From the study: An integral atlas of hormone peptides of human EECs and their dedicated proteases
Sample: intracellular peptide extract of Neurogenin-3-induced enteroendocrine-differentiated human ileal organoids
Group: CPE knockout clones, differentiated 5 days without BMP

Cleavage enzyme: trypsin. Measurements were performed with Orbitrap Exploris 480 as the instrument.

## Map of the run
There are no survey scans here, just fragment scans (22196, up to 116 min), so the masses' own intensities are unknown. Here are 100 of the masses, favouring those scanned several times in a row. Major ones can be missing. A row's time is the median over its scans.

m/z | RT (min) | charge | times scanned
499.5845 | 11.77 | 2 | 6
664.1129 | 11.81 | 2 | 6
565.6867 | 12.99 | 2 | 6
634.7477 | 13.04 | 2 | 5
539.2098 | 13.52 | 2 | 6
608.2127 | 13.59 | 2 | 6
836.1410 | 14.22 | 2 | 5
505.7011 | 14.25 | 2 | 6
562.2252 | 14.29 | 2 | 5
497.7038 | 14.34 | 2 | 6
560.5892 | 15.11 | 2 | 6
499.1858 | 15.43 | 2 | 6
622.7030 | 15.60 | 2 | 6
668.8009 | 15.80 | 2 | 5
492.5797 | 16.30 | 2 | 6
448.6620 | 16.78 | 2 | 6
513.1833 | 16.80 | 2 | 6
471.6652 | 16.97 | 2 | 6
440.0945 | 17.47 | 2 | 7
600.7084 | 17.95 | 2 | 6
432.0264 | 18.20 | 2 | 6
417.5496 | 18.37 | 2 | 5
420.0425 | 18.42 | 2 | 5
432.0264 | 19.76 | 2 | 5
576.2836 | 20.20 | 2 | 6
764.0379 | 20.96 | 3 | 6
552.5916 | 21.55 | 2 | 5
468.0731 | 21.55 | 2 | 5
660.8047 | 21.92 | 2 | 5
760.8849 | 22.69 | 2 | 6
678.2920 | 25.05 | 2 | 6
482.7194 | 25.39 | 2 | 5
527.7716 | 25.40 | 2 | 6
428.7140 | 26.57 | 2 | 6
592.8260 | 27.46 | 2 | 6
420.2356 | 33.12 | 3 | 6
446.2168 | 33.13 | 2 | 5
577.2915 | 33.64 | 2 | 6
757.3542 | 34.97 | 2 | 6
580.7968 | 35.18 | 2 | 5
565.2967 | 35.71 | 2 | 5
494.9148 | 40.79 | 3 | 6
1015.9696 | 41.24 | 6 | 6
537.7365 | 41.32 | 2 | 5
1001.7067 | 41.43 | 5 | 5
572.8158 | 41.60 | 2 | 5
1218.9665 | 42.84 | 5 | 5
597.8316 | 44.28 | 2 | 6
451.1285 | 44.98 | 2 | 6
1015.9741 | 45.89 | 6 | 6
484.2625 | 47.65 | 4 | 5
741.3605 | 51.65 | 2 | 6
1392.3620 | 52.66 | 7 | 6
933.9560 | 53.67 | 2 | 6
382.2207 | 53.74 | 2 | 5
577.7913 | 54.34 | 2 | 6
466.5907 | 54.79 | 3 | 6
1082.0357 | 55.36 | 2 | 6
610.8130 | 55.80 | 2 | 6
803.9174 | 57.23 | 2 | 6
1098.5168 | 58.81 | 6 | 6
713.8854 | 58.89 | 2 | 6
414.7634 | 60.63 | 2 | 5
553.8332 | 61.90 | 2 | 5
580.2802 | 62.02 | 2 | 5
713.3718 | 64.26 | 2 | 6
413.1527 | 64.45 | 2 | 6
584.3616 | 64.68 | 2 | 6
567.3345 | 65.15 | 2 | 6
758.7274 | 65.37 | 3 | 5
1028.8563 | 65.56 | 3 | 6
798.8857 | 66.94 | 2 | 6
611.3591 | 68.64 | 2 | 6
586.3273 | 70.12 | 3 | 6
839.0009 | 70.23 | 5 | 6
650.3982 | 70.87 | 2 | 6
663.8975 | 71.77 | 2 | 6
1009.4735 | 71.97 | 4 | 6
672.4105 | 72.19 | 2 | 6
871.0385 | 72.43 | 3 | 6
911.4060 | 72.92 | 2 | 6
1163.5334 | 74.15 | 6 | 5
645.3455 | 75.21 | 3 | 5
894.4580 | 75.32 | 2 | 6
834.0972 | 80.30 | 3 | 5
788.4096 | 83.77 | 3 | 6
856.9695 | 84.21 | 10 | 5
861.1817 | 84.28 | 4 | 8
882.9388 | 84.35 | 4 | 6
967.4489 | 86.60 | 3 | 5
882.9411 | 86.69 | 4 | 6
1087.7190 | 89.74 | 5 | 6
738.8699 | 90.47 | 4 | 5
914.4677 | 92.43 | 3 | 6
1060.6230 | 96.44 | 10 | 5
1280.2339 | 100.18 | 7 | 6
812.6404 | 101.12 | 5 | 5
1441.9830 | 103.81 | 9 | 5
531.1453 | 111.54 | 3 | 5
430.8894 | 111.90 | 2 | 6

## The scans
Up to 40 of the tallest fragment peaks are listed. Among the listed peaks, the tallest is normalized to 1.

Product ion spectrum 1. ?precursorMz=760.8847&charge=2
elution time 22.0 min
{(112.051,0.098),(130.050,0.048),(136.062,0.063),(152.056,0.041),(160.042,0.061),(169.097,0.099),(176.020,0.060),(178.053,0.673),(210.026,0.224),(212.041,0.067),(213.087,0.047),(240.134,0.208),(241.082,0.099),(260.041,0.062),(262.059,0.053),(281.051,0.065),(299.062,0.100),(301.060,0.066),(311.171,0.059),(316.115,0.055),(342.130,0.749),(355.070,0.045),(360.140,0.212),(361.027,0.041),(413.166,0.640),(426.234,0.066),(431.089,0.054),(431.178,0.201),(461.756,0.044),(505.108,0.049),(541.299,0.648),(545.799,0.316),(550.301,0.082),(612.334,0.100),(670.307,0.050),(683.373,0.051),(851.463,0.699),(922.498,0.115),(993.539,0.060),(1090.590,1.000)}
Peak labels: y5 541.299; y6 612.334; y7 683.373; y9 851.463; y9²⁺ 426.234; y10 922.498; y10²⁺ 461.756; y11 993.539; y12 1090.590; y12²⁺ 545.799; b1 130.050; b3 360.140; b4 431.178; b7 670.307; b2-H2O 241.082; b3-H2O 342.130; b4-H2O 413.166; int(AP) 169.097; int(APA) 240.134; int(APAA) 311.171
Putative IDs:
1. (+42.01)-SETAPAAPAAAPPAEK, 0.99
Source protein: Histone H1.2 (H1-2, P16403)

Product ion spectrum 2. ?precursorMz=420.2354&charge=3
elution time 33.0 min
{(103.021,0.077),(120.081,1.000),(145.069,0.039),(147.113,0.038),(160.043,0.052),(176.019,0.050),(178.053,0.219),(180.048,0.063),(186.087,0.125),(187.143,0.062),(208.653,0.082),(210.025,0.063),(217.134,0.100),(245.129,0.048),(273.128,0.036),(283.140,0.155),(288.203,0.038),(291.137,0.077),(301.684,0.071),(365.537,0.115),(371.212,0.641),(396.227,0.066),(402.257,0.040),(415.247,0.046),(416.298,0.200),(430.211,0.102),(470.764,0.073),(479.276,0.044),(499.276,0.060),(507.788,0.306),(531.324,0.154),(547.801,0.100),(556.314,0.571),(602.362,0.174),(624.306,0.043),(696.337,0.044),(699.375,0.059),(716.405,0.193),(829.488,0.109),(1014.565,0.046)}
Peak labels: y1 147.113; y3 416.298; y3²⁺ 208.653; y4 531.324; y5 602.362; y5²⁺ 301.684; y6 716.405; y7 829.488; y7²⁺ 415.247; y8²⁺ 479.276; y9 1014.565; y9²⁺ 507.788; y10²⁺ 556.314; y10³⁺ 371.212; b2 245.129; b4 430.211; y6-NH3 699.375; y8-NH3²⁺ 470.764; y9-NH3²⁺ 499.276; a2 217.134; int(GQ) 186.087; int(PGQ) 283.140; int(PGQL) 396.227; imm(F) 120.081
Putative IDs:
1. FPGQLNADLRK, 0.99
Source protein: Tubulin beta chain (TUBB, P07437) (or a close relative)

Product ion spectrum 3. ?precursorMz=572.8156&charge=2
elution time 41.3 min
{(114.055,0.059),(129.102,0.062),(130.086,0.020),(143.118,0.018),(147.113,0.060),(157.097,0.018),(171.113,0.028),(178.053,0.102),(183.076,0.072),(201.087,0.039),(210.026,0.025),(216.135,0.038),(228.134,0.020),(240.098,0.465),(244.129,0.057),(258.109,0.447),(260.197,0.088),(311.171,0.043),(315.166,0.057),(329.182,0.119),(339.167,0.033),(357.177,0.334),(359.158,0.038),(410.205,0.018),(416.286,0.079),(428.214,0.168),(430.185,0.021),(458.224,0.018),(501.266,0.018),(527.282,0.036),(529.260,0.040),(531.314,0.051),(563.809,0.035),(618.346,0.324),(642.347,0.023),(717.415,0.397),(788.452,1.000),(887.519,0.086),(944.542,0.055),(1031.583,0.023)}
Peak labels: y1 147.113; y2 260.197; y4 416.286; y5 531.314; y6 618.346; y7 717.415; y8 788.452; y9 887.519; y10 944.542; y11 1031.583; b1 114.055; b2 201.087; b3 258.109; b4 357.177; b5 428.214; b6 527.282; y1-H2O 129.102; y1-NH3 130.086; b2-H2O 183.076; b3-H2O 240.098; b4-H2O 339.167; b5-H2O 410.205; a4 329.182; parent-H2O²⁺ 563.809; int(VA-CO) 143.118; int(GV) 157.097; int(VA) 171.113; int(GVA) 228.134; int(SGV) 244.129; int(SGVA) 315.166; int(VSDG) 359.158
Putative IDs:
1. (+42.01)-ASGVAVSDGVIK, 0.99
Source protein: Cofilin-1 (CFL1, P23528)

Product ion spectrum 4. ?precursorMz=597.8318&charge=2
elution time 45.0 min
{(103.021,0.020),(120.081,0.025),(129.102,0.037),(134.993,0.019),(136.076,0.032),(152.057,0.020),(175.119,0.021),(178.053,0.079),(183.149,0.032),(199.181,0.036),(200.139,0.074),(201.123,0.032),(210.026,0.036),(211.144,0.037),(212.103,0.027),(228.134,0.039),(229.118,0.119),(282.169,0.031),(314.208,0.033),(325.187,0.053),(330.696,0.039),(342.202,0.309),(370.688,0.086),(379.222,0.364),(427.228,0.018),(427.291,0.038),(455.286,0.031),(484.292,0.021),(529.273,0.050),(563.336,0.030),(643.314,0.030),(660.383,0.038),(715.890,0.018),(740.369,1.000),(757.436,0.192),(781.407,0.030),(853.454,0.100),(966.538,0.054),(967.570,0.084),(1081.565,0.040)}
Peak labels: y1 175.119; y4 529.273; y5 643.314; y6 740.369; y6²⁺ 370.688; y7 853.454; y7²⁺ 427.228; y8 966.538; y9 1081.565; b2 229.118; b3 342.202; b4 455.286; a2 201.123; a3 314.208; a4 427.291; int(IP-CO) 183.149; int(IP) 211.144; int(PN) 212.103; int(IPN) 325.187
Putative IDs:
1. IDIIPNPQER, 0.99
Source protein: Heat shock protein HSP 90-beta (HSP90AB1, P08238) (or a close relative)

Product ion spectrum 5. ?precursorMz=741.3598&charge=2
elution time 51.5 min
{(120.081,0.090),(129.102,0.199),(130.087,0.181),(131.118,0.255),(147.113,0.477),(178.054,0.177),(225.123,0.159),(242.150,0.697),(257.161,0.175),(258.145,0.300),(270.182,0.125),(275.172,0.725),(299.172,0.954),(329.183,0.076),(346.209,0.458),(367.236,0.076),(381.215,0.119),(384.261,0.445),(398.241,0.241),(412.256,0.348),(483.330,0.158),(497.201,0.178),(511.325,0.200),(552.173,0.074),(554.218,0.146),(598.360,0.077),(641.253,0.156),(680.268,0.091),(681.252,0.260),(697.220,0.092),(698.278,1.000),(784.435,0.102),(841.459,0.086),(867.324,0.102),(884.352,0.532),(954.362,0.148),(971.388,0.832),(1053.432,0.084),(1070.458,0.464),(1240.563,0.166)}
Peak labels: y1 147.113; y2 275.172; y3 346.209; y4 497.201; y6 641.253; y7 698.278; y8 884.352; y9 971.388; y10 1070.458; y12 1240.563; b2 242.150; b3 299.172; b4 412.256; b5 511.325; b6 598.360; b7 784.435; b8 841.459; y1-H2O 129.102; y1-NH3 130.087; y2-H2O 257.161; y2-NH3 258.145; y3-NH3 329.183; y7-H2O 680.268; y7-NH3 681.252; y8-NH3 867.324; y9-NH3 954.362; y10-NH3 1053.432; b2-NH3 225.123; a4 384.261; a5 483.330; int(GIV) 270.182; int(QGIV) 398.241
Putative IDs:
1. LQGIVSWGSGC(+47.98)AQK, 0.90
Source protein: Serine protease 1 (PRSS1, P00760, Bos taurus), a common contaminant

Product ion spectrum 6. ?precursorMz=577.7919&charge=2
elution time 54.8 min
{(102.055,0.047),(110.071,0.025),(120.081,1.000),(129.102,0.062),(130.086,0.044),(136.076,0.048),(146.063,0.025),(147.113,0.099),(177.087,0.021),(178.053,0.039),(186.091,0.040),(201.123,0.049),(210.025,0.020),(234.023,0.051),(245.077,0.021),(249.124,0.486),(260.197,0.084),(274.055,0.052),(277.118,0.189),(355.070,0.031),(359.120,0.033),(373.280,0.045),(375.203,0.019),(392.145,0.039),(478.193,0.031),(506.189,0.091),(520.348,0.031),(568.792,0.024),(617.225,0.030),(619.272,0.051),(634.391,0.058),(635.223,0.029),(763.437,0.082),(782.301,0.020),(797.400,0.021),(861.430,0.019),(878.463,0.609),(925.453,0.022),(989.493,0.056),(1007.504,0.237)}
Peak labels: y1 147.113; y2 260.197; y3 373.280; y4 520.348; y5 634.391; y6 763.437; y7 878.463; y8 1007.504; b2 277.118; b3 392.145; b6 782.301; y1-H2O 129.102; y1-NH3 130.086; y7-NH3 861.430; y8-H2O 989.493; b5-H2O 617.225; a2 249.124; int(ED) 245.077; int(DEN) 359.120; int(NFI) 375.203; int(DENF) 506.189; imm(E) 102.055; imm(F) 120.081
Putative IDs:
1. FEDENFILK, 0.99
Source protein: Peptidyl-prolyl cis-trans isomerase A (PPIA, P62937)

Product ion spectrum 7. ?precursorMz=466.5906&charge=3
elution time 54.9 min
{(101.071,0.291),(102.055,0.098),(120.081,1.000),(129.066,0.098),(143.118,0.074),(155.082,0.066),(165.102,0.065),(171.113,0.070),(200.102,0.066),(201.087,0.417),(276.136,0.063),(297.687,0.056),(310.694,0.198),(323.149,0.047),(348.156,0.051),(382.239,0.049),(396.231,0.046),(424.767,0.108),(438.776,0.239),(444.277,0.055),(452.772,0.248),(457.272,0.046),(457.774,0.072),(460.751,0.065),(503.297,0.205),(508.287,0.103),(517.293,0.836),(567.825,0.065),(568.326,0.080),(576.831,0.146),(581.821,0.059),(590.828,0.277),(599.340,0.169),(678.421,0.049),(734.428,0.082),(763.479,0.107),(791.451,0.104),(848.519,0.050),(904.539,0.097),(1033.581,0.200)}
Peak labels: b2 129.066; b4 323.149; b8 734.428; b9 791.451; b9²⁺ 396.231; b10 904.539; b10²⁺ 452.772; b11 1033.581; b11²⁺ 517.293; b12²⁺ 590.828; y2-H2O 200.102; y2-NH3 201.087; y3-NH3 348.156; b11-H2O²⁺ 508.287; b12-H2O²⁺ 581.821; a2 101.071; int(LG-CO) 143.118; int(LG) 171.113; int(FQ) 276.136; imm(E) 102.055; imm(F) 120.081
Putative IDs:
1. AGGHKLGLGLEFQA, 0.99
Source protein: Non-selective voltage-gated ion channel VDAC1 (VDAC1, P21796)

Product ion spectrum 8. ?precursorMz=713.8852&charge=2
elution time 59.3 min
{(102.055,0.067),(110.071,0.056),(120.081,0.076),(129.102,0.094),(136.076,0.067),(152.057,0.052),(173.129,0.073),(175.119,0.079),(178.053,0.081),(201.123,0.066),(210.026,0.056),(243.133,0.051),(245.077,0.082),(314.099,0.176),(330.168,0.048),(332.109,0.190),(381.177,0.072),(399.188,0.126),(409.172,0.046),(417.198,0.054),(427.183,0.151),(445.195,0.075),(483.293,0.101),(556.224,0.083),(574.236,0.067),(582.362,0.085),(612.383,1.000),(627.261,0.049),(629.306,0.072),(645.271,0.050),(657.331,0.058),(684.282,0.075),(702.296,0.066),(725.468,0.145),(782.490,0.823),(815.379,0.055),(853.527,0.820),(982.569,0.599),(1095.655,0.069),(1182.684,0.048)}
Peak labels: y1 175.119; y5 612.383; y6 725.468; y7 782.490; y8 853.527; y9 982.569; y10 1095.655; y11 1182.684; b2 245.077; b3 332.109; b4 445.195; b5 574.236; b6 645.271; b7 702.296; b8 815.379; b3-H2O 314.099; b4-H2O 427.183; b5-H2O 556.224; b6-H2O 627.261; b7-H2O 684.282; a1 102.055; a4 417.198; int(SL-CO) 173.129; int(SL) 201.123; int(LE) 243.133; int(SLE) 330.168
Putative IDs:
1. EDSLEAGLPLQVR, 0.99
Source protein: Chromogranin-A (CHGA, P10645)

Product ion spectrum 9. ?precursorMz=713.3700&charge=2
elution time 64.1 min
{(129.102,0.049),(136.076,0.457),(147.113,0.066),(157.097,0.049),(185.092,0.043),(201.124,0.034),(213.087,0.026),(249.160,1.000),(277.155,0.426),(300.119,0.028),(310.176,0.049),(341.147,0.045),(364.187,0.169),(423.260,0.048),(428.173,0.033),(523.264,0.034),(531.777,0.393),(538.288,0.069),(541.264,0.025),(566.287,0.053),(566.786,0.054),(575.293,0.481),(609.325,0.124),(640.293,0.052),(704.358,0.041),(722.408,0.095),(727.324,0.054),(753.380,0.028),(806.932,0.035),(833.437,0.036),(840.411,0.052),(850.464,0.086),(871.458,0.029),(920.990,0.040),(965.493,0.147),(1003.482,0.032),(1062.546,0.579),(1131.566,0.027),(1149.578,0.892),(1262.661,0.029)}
Peak labels: y1 147.113; y2 310.176; y3 423.260; y4 538.288; y5 609.325; y6 722.408; y7 850.464; y8 965.493; y9 1062.546; y9²⁺ 531.777; y10 1149.578; y10²⁺ 575.293; y11 1262.661; b2 277.155; b3 364.187; b9 1003.482; y1-H2O 129.102; y7-NH3 833.437; y9-NH3²⁺ 523.264; y10-H2O 1131.566; y10-H2O²⁺ 566.287; a2 249.160; parent-H2O²⁺ 704.358; int(SP-CO) 157.097; int(SP) 185.092; int(IS) 201.124; int(PD) 213.087; int(SPD) 300.119; int(PDQ) 341.147; int(PDQLAD) 640.293; imm(Y) 136.076; y10-H2O²⁺ isotope 566.786
Putative IDs:
1. YISPDQLADLYK, 0.99
Source protein: Alpha-enolase (ENO1, P06733)

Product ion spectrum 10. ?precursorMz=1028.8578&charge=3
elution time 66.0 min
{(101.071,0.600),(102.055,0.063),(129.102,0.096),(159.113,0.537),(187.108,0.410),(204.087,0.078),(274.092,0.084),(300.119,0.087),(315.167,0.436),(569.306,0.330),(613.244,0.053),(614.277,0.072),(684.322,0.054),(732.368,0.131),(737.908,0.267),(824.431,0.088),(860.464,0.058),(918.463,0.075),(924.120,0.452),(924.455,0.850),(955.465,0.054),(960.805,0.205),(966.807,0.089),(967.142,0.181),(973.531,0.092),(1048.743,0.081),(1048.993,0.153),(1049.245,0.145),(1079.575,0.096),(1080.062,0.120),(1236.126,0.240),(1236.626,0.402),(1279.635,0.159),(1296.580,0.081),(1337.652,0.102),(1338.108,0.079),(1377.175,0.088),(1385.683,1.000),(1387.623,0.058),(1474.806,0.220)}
Peak labels: y5 569.306; y6 732.368; y7 860.464; y13 1474.806; y13²⁺ 737.908; y19²⁺ 1079.575; y22²⁺ 1236.126; y23²⁺ 1279.635; y25²⁺ 1385.683; b2 187.108; b3 315.167; b6 614.277; y25-NH3²⁺ 1377.175; a2 159.113; int(PDS) 300.119; int(PDSPTD) 613.244; imm(Q) 101.071; imm(E) 102.055; y22²⁺ isotope 1236.626
Putative IDs:
1. SVQPDSPTDVNQENVPSFGILKYPPRAE, 0.90
Source protein: Tachykinin-3 (TAC3, Q9UHF0)

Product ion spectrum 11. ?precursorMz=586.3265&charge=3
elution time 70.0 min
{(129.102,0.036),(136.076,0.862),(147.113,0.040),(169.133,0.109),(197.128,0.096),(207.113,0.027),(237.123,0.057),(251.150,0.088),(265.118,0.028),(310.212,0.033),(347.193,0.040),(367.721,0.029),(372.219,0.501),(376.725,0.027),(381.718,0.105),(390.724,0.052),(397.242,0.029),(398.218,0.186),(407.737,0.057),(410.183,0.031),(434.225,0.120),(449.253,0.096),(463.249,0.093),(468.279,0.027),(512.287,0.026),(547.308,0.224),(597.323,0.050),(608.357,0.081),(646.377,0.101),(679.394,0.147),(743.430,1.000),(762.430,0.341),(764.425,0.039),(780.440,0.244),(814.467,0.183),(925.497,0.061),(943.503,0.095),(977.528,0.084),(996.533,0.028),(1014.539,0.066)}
Peak labels: y1 147.113; y3 347.193; y4 434.225; y5 547.308; y6 646.377; y7 743.430; y7²⁺ 372.219; y8 814.467; y8²⁺ 407.737; y9 977.528; b2 251.150; b3 398.218; b5 608.357; b6 679.394; b7 780.440; b7²⁺ 390.724; b8 943.503; b9 1014.539; y1-H2O 129.102; b7-H2O 762.430; b7-H2O²⁺ 381.718; b8-H2O 925.497; b8-H2O²⁺ 463.249; b9-H2O 996.533; int(PV-CO) 169.133; int(PV) 197.128; int(TY-CO) 237.123; int(TY) 265.118; int(PVI) 310.212; int(PVIS) 397.242; int(PVISA) 468.279; int(PVISAE) 597.323; imm(Y) 136.076
Putative IDs:
1. IHFPLATYAPVISAEK, 0.99
Source protein: Tubulin alpha-1B chain (TUBA1B, P68363) (or a close relative)

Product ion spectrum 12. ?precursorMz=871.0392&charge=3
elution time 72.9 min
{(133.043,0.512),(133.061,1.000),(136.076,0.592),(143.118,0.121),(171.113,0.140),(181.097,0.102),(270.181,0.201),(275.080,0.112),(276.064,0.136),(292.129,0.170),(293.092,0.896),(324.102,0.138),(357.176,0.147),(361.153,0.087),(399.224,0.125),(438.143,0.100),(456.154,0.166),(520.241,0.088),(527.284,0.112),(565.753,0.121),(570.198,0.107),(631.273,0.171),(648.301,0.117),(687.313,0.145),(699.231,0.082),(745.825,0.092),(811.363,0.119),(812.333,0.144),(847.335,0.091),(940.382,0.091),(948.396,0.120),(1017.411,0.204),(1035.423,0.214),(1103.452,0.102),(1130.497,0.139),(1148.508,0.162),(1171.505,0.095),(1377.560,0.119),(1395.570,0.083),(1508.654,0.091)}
Peak labels: y1 133.061; y2 293.092; y3 456.154; y4 570.198; y7 940.382; y8 1103.452; b2 171.113; b3 270.181; b4 399.224; b5 527.284; b6 687.313; b8 948.396; b9 1035.423; b10 1148.508; b12 1395.570; b13 1508.654; y2-H2O 275.080; y2-NH3 276.064; y3-H2O 438.143; b9-H2O 1017.411; b10-H2O 1130.497; b12-H2O 1377.560; a2 143.118; int(YQ) 292.129; int(YC(+57.02)) 324.102; int(VEQ) 357.176; int(SIC(+57.02)) 361.153; int(LENY) 520.241; imm(C(cam)) 133.043; imm(Y) 136.076
Putative IDs:
1. GIVEQC(+57.02)C(+57.02)TSIC(+57.02)SLYQLENYC(+57.02)N, 0.99
Source protein: Insulin (INS, P01308)

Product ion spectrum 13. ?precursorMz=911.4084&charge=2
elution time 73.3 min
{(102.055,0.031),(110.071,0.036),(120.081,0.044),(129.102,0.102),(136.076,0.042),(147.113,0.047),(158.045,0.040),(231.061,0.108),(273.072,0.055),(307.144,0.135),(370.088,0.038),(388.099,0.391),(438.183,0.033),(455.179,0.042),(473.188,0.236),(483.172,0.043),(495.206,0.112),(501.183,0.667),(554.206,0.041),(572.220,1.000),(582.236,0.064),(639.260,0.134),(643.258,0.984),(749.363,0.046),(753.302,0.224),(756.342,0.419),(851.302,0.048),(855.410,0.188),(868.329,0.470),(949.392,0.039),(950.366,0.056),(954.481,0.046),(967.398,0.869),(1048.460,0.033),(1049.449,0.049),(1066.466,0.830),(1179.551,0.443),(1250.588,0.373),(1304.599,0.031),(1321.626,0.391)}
Peak labels: y1 147.113; y2 307.144; y3 438.183; y4 495.206; y5 582.236; y6 639.260; y7 753.302; y8 868.329; y9 967.398; y10 1066.466; y11 1179.551; y12 1250.588; y13 1321.626; b1 158.045; b2 273.072; b3 388.099; b4 501.183; b5 572.220; b6 643.258; b7 756.342; b8 855.410; b9 954.481; y1-H2O 129.102; y8-NH3 851.302; y9-H2O 949.392; y9-NH3 950.366; y10-H2O 1048.460; y10-NH3 1049.449; y13-NH3 1304.599; b3-H2O 370.088; b4-H2O 483.172; b5-H2O 554.206; a4 473.188; int(DD) 231.061
Putative IDs:
1. (+42.01)-DDDIAALVVDNGSGMC(+57.02)K, 0.99
Source protein: Actin, cytoplasmic 1 (ACTB, P60709)

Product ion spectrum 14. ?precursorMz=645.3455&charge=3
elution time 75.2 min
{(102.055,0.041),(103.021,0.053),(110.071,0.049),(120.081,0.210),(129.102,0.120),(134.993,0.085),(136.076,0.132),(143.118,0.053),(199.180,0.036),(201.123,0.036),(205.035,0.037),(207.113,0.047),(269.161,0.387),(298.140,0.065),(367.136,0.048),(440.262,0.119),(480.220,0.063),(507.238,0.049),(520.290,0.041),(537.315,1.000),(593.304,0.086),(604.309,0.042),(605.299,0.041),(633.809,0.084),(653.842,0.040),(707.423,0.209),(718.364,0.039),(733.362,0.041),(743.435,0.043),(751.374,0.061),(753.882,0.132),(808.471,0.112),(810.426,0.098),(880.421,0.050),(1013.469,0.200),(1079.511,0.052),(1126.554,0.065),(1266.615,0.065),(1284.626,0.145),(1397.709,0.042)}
Peak labels: y4 440.262; y5 537.315; y5²⁺ 269.161; y7 707.423; y8 808.471; b3 367.136; b4 480.220; b5 593.304; b7 751.374; b9 1013.469; b9²⁺ 507.238; b10 1126.554; b12 1284.626; b13 1397.709; y5-NH3 520.290; b7-H2O 733.362; b11-H2O²⁺ 605.299; b12-H2O 1266.615; b12-H2O²⁺ 633.809; imm(H) 110.071; imm(F) 120.081
Putative IDs:
1. DNHLLGTFDLTGIPPAPR, 0.99
Source protein: Endoplasmic reticulum chaperone BiP (HSPA5, P11021)

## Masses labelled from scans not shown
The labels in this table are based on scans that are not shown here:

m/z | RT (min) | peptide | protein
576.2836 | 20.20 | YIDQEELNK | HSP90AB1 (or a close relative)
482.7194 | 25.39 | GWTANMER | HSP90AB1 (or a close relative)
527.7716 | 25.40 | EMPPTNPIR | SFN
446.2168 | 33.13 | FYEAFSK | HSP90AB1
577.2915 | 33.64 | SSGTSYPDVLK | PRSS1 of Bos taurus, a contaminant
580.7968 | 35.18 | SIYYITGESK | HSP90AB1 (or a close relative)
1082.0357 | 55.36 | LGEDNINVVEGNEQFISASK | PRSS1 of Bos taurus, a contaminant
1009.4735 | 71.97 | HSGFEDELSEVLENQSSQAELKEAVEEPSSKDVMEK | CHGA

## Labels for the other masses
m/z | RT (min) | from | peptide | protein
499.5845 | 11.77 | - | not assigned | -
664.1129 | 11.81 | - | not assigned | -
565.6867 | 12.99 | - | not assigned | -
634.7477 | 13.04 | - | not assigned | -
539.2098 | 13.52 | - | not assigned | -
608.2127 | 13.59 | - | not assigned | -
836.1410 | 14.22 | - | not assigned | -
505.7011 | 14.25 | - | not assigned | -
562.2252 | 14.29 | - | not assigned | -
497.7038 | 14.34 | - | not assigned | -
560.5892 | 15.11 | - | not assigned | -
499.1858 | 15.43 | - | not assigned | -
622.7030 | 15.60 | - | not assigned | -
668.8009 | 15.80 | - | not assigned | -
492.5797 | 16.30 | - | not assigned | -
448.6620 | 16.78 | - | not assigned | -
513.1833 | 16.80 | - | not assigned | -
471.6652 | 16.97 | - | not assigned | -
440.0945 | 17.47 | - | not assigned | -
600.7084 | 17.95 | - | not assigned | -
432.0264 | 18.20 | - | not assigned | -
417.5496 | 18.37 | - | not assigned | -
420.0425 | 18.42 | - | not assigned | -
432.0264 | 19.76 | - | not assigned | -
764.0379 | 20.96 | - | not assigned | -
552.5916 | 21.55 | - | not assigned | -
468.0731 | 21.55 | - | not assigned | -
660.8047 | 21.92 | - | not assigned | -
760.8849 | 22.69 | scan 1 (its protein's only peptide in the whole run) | (+42.01)-SETAPAAPAAAPPAEK | H1-2 (rests on one peptide)
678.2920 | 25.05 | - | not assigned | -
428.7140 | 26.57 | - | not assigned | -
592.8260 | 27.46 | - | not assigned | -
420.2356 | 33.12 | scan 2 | FPGQLNADLRK | TUBB (or a close relative)
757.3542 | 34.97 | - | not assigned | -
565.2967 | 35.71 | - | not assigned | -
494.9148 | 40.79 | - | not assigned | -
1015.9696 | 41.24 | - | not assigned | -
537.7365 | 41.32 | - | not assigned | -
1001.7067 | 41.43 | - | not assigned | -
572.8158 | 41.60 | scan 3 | (+42.01)-ASGVAVSDGVIK | CFL1
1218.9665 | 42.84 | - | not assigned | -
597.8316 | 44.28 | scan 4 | IDIIPNPQER | HSP90AB1 (or a close relative)
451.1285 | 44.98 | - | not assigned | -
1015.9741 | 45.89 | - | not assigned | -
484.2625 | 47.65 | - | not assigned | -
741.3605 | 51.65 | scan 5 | LQGIVSWGSGC(+47.98)AQK | PRSS1 of Bos taurus, a contaminant
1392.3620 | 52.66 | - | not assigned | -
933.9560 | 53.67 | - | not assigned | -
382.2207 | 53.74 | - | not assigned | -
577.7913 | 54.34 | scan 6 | FEDENFILK | PPIA
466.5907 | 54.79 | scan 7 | AGGHKLGLGLEFQA | VDAC1
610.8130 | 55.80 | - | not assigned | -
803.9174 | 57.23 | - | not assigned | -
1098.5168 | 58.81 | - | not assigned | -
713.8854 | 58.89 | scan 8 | EDSLEAGLPLQVR | CHGA
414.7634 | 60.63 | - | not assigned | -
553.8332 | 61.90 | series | probably a PEG-type polymer or detergent, one of a series 44.026 Da apart in neutral mass | -
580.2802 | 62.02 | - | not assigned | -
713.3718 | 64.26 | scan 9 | YISPDQLADLYK | ENO1
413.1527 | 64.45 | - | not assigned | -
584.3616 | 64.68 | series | probably a PEG-type polymer or detergent, one of a series 44.026 Da apart in neutral mass | -
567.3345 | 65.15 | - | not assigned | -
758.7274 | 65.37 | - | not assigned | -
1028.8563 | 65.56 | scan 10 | SVQPDSPTDVNQENVPSFGILKYPPRAE | TAC3
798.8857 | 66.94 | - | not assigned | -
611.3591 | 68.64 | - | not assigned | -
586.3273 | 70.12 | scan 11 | IHFPLATYAPVISAEK | TUBA1B (or a close relative)
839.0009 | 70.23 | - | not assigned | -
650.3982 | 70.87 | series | probably a PEG-type polymer or detergent, one of a series 44.026 Da apart in neutral mass | -
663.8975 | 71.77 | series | probably a PEG-type polymer or detergent, one of a series 44.026 Da apart in neutral mass | -
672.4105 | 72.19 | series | probably a PEG-type polymer or detergent, one of a series 44.026 Da apart in neutral mass | -
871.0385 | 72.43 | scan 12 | GIVEQC(+57.02)C(+57.02)TSIC(+57.02)SLYQLENYC(+57.02)N | INS
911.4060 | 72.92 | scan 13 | (+42.01)-DDDIAALVVDNGSGMC(+57.02)K | ACTB
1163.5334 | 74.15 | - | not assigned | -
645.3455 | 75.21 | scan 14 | DNHLLGTFDLTGIPPAPR | HSPA5
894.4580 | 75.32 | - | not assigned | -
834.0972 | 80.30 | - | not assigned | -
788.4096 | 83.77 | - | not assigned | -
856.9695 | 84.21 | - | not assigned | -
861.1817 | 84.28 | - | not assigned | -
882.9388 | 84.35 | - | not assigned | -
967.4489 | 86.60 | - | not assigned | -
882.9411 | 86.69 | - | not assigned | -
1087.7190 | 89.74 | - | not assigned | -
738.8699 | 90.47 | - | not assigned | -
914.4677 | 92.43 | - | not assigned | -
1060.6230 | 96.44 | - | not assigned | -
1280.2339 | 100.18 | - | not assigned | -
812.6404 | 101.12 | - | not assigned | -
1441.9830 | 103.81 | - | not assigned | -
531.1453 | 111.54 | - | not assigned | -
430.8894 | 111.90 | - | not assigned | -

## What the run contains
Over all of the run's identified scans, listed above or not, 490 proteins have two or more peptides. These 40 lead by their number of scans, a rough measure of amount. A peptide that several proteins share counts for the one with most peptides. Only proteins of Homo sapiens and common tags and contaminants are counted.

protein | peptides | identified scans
Heat shock protein HSP 90-beta (HSP90AB1, P08238) | 52 | 212
Actin, cytoplasmic 1 (ACTB, P60709) | 45 | 136
Serine protease 1 (PRSS1, P00760, Bos taurus), a common contaminant | 21 | 114
Tubulin beta chain (TUBB, P07437) | 31 | 108
Chromogranin-A (CHGA, P10645) | 43 | 100
Tubulin alpha-1B chain (TUBA1B, P68363) (or a close relative) | 31 | 85
Elongation factor 1-alpha 1 (EEF1A1, P68104) (or a close relative) | 26 | 84
Heat shock cognate 71 kDa protein (HSPA8, P11142) | 29 | 77
Alpha-enolase (ENO1, P06733) | 29 | 77
Elongation factor 2 (EEF2, P13639) | 30 | 75
Alpha-actinin-1 (ACTN1, P12814) | 33 | 67
Glyceraldehyde-3-phosphate dehydrogenase (GAPDH, P04406) | 26 | 62
Pyruvate kinase PKM (PKM, P14618) | 27 | 61
Fatty acid synthase (FASN, P49327) | 40 | 56
Epidermal growth factor receptor (EGFR, P00533) | 28 | 51
Endoplasmin (HSP90B1, P14625) | 27 | 47
Keratin, type I cytoskeletal 18 (KRT18, P05783) | 27 | 47
Heat shock protein HSP 90-alpha (HSP90AA1, P07900) | 23 | 47
Keratin, type II cytoskeletal 8 (KRT8, P05787) | 25 | 45
Heat shock 70 kDa protein 1A (HSPA1A, P0DMV8) | 20 | 44
L-lactate dehydrogenase A chain (LDHA, P00338) | 19 | 43
Ezrin (EZR, P15311) | 23 | 42
Insulin (INS, P01308) | 9 | 42
Annexin A2 (ANXA2, P07355) | 21 | 41
Peptidyl-prolyl cis-trans isomerase A (PPIA, P62937) | 12 | 40
Filamin-A (FLNA, P21333) | 28 | 38
Peroxiredoxin-1 (PRDX1, Q06830) | 13 | 37
Myosin-9 (MYH9, P35579) | 31 | 36
Endoplasmic reticulum chaperone BiP (HSPA5, P11021) | 18 | 36
60 kDa heat shock protein, mitochondrial (HSPD1, P10809) | 21 | 35
Protein disulfide-isomerase A3 (PDIA3, P30101) | 20 | 33
Fructose-bisphosphate aldolase A (ALDOA, P04075) | 13 | 32
14-3-3 protein sigma (SFN, P31947) | 14 | 31
Phosphoglycerate kinase 1 (PGK1, P00558) | 16 | 30
14-3-3 protein zeta/delta (YWHAZ, P63104) | 12 | 29
Keratin, type II cytoskeletal 7 (KRT7, P08729) | 18 | 28
Cofilin-1 (CFL1, P23528) | 11 | 28
Protein disulfide-isomerase (P4HB, P07237) | 20 | 27
Histone H2AX (H2AX, P16104) (or a close relative) | 15 | 27
Triosephosphate isomerase (TPI1, P60174) | 12 | 27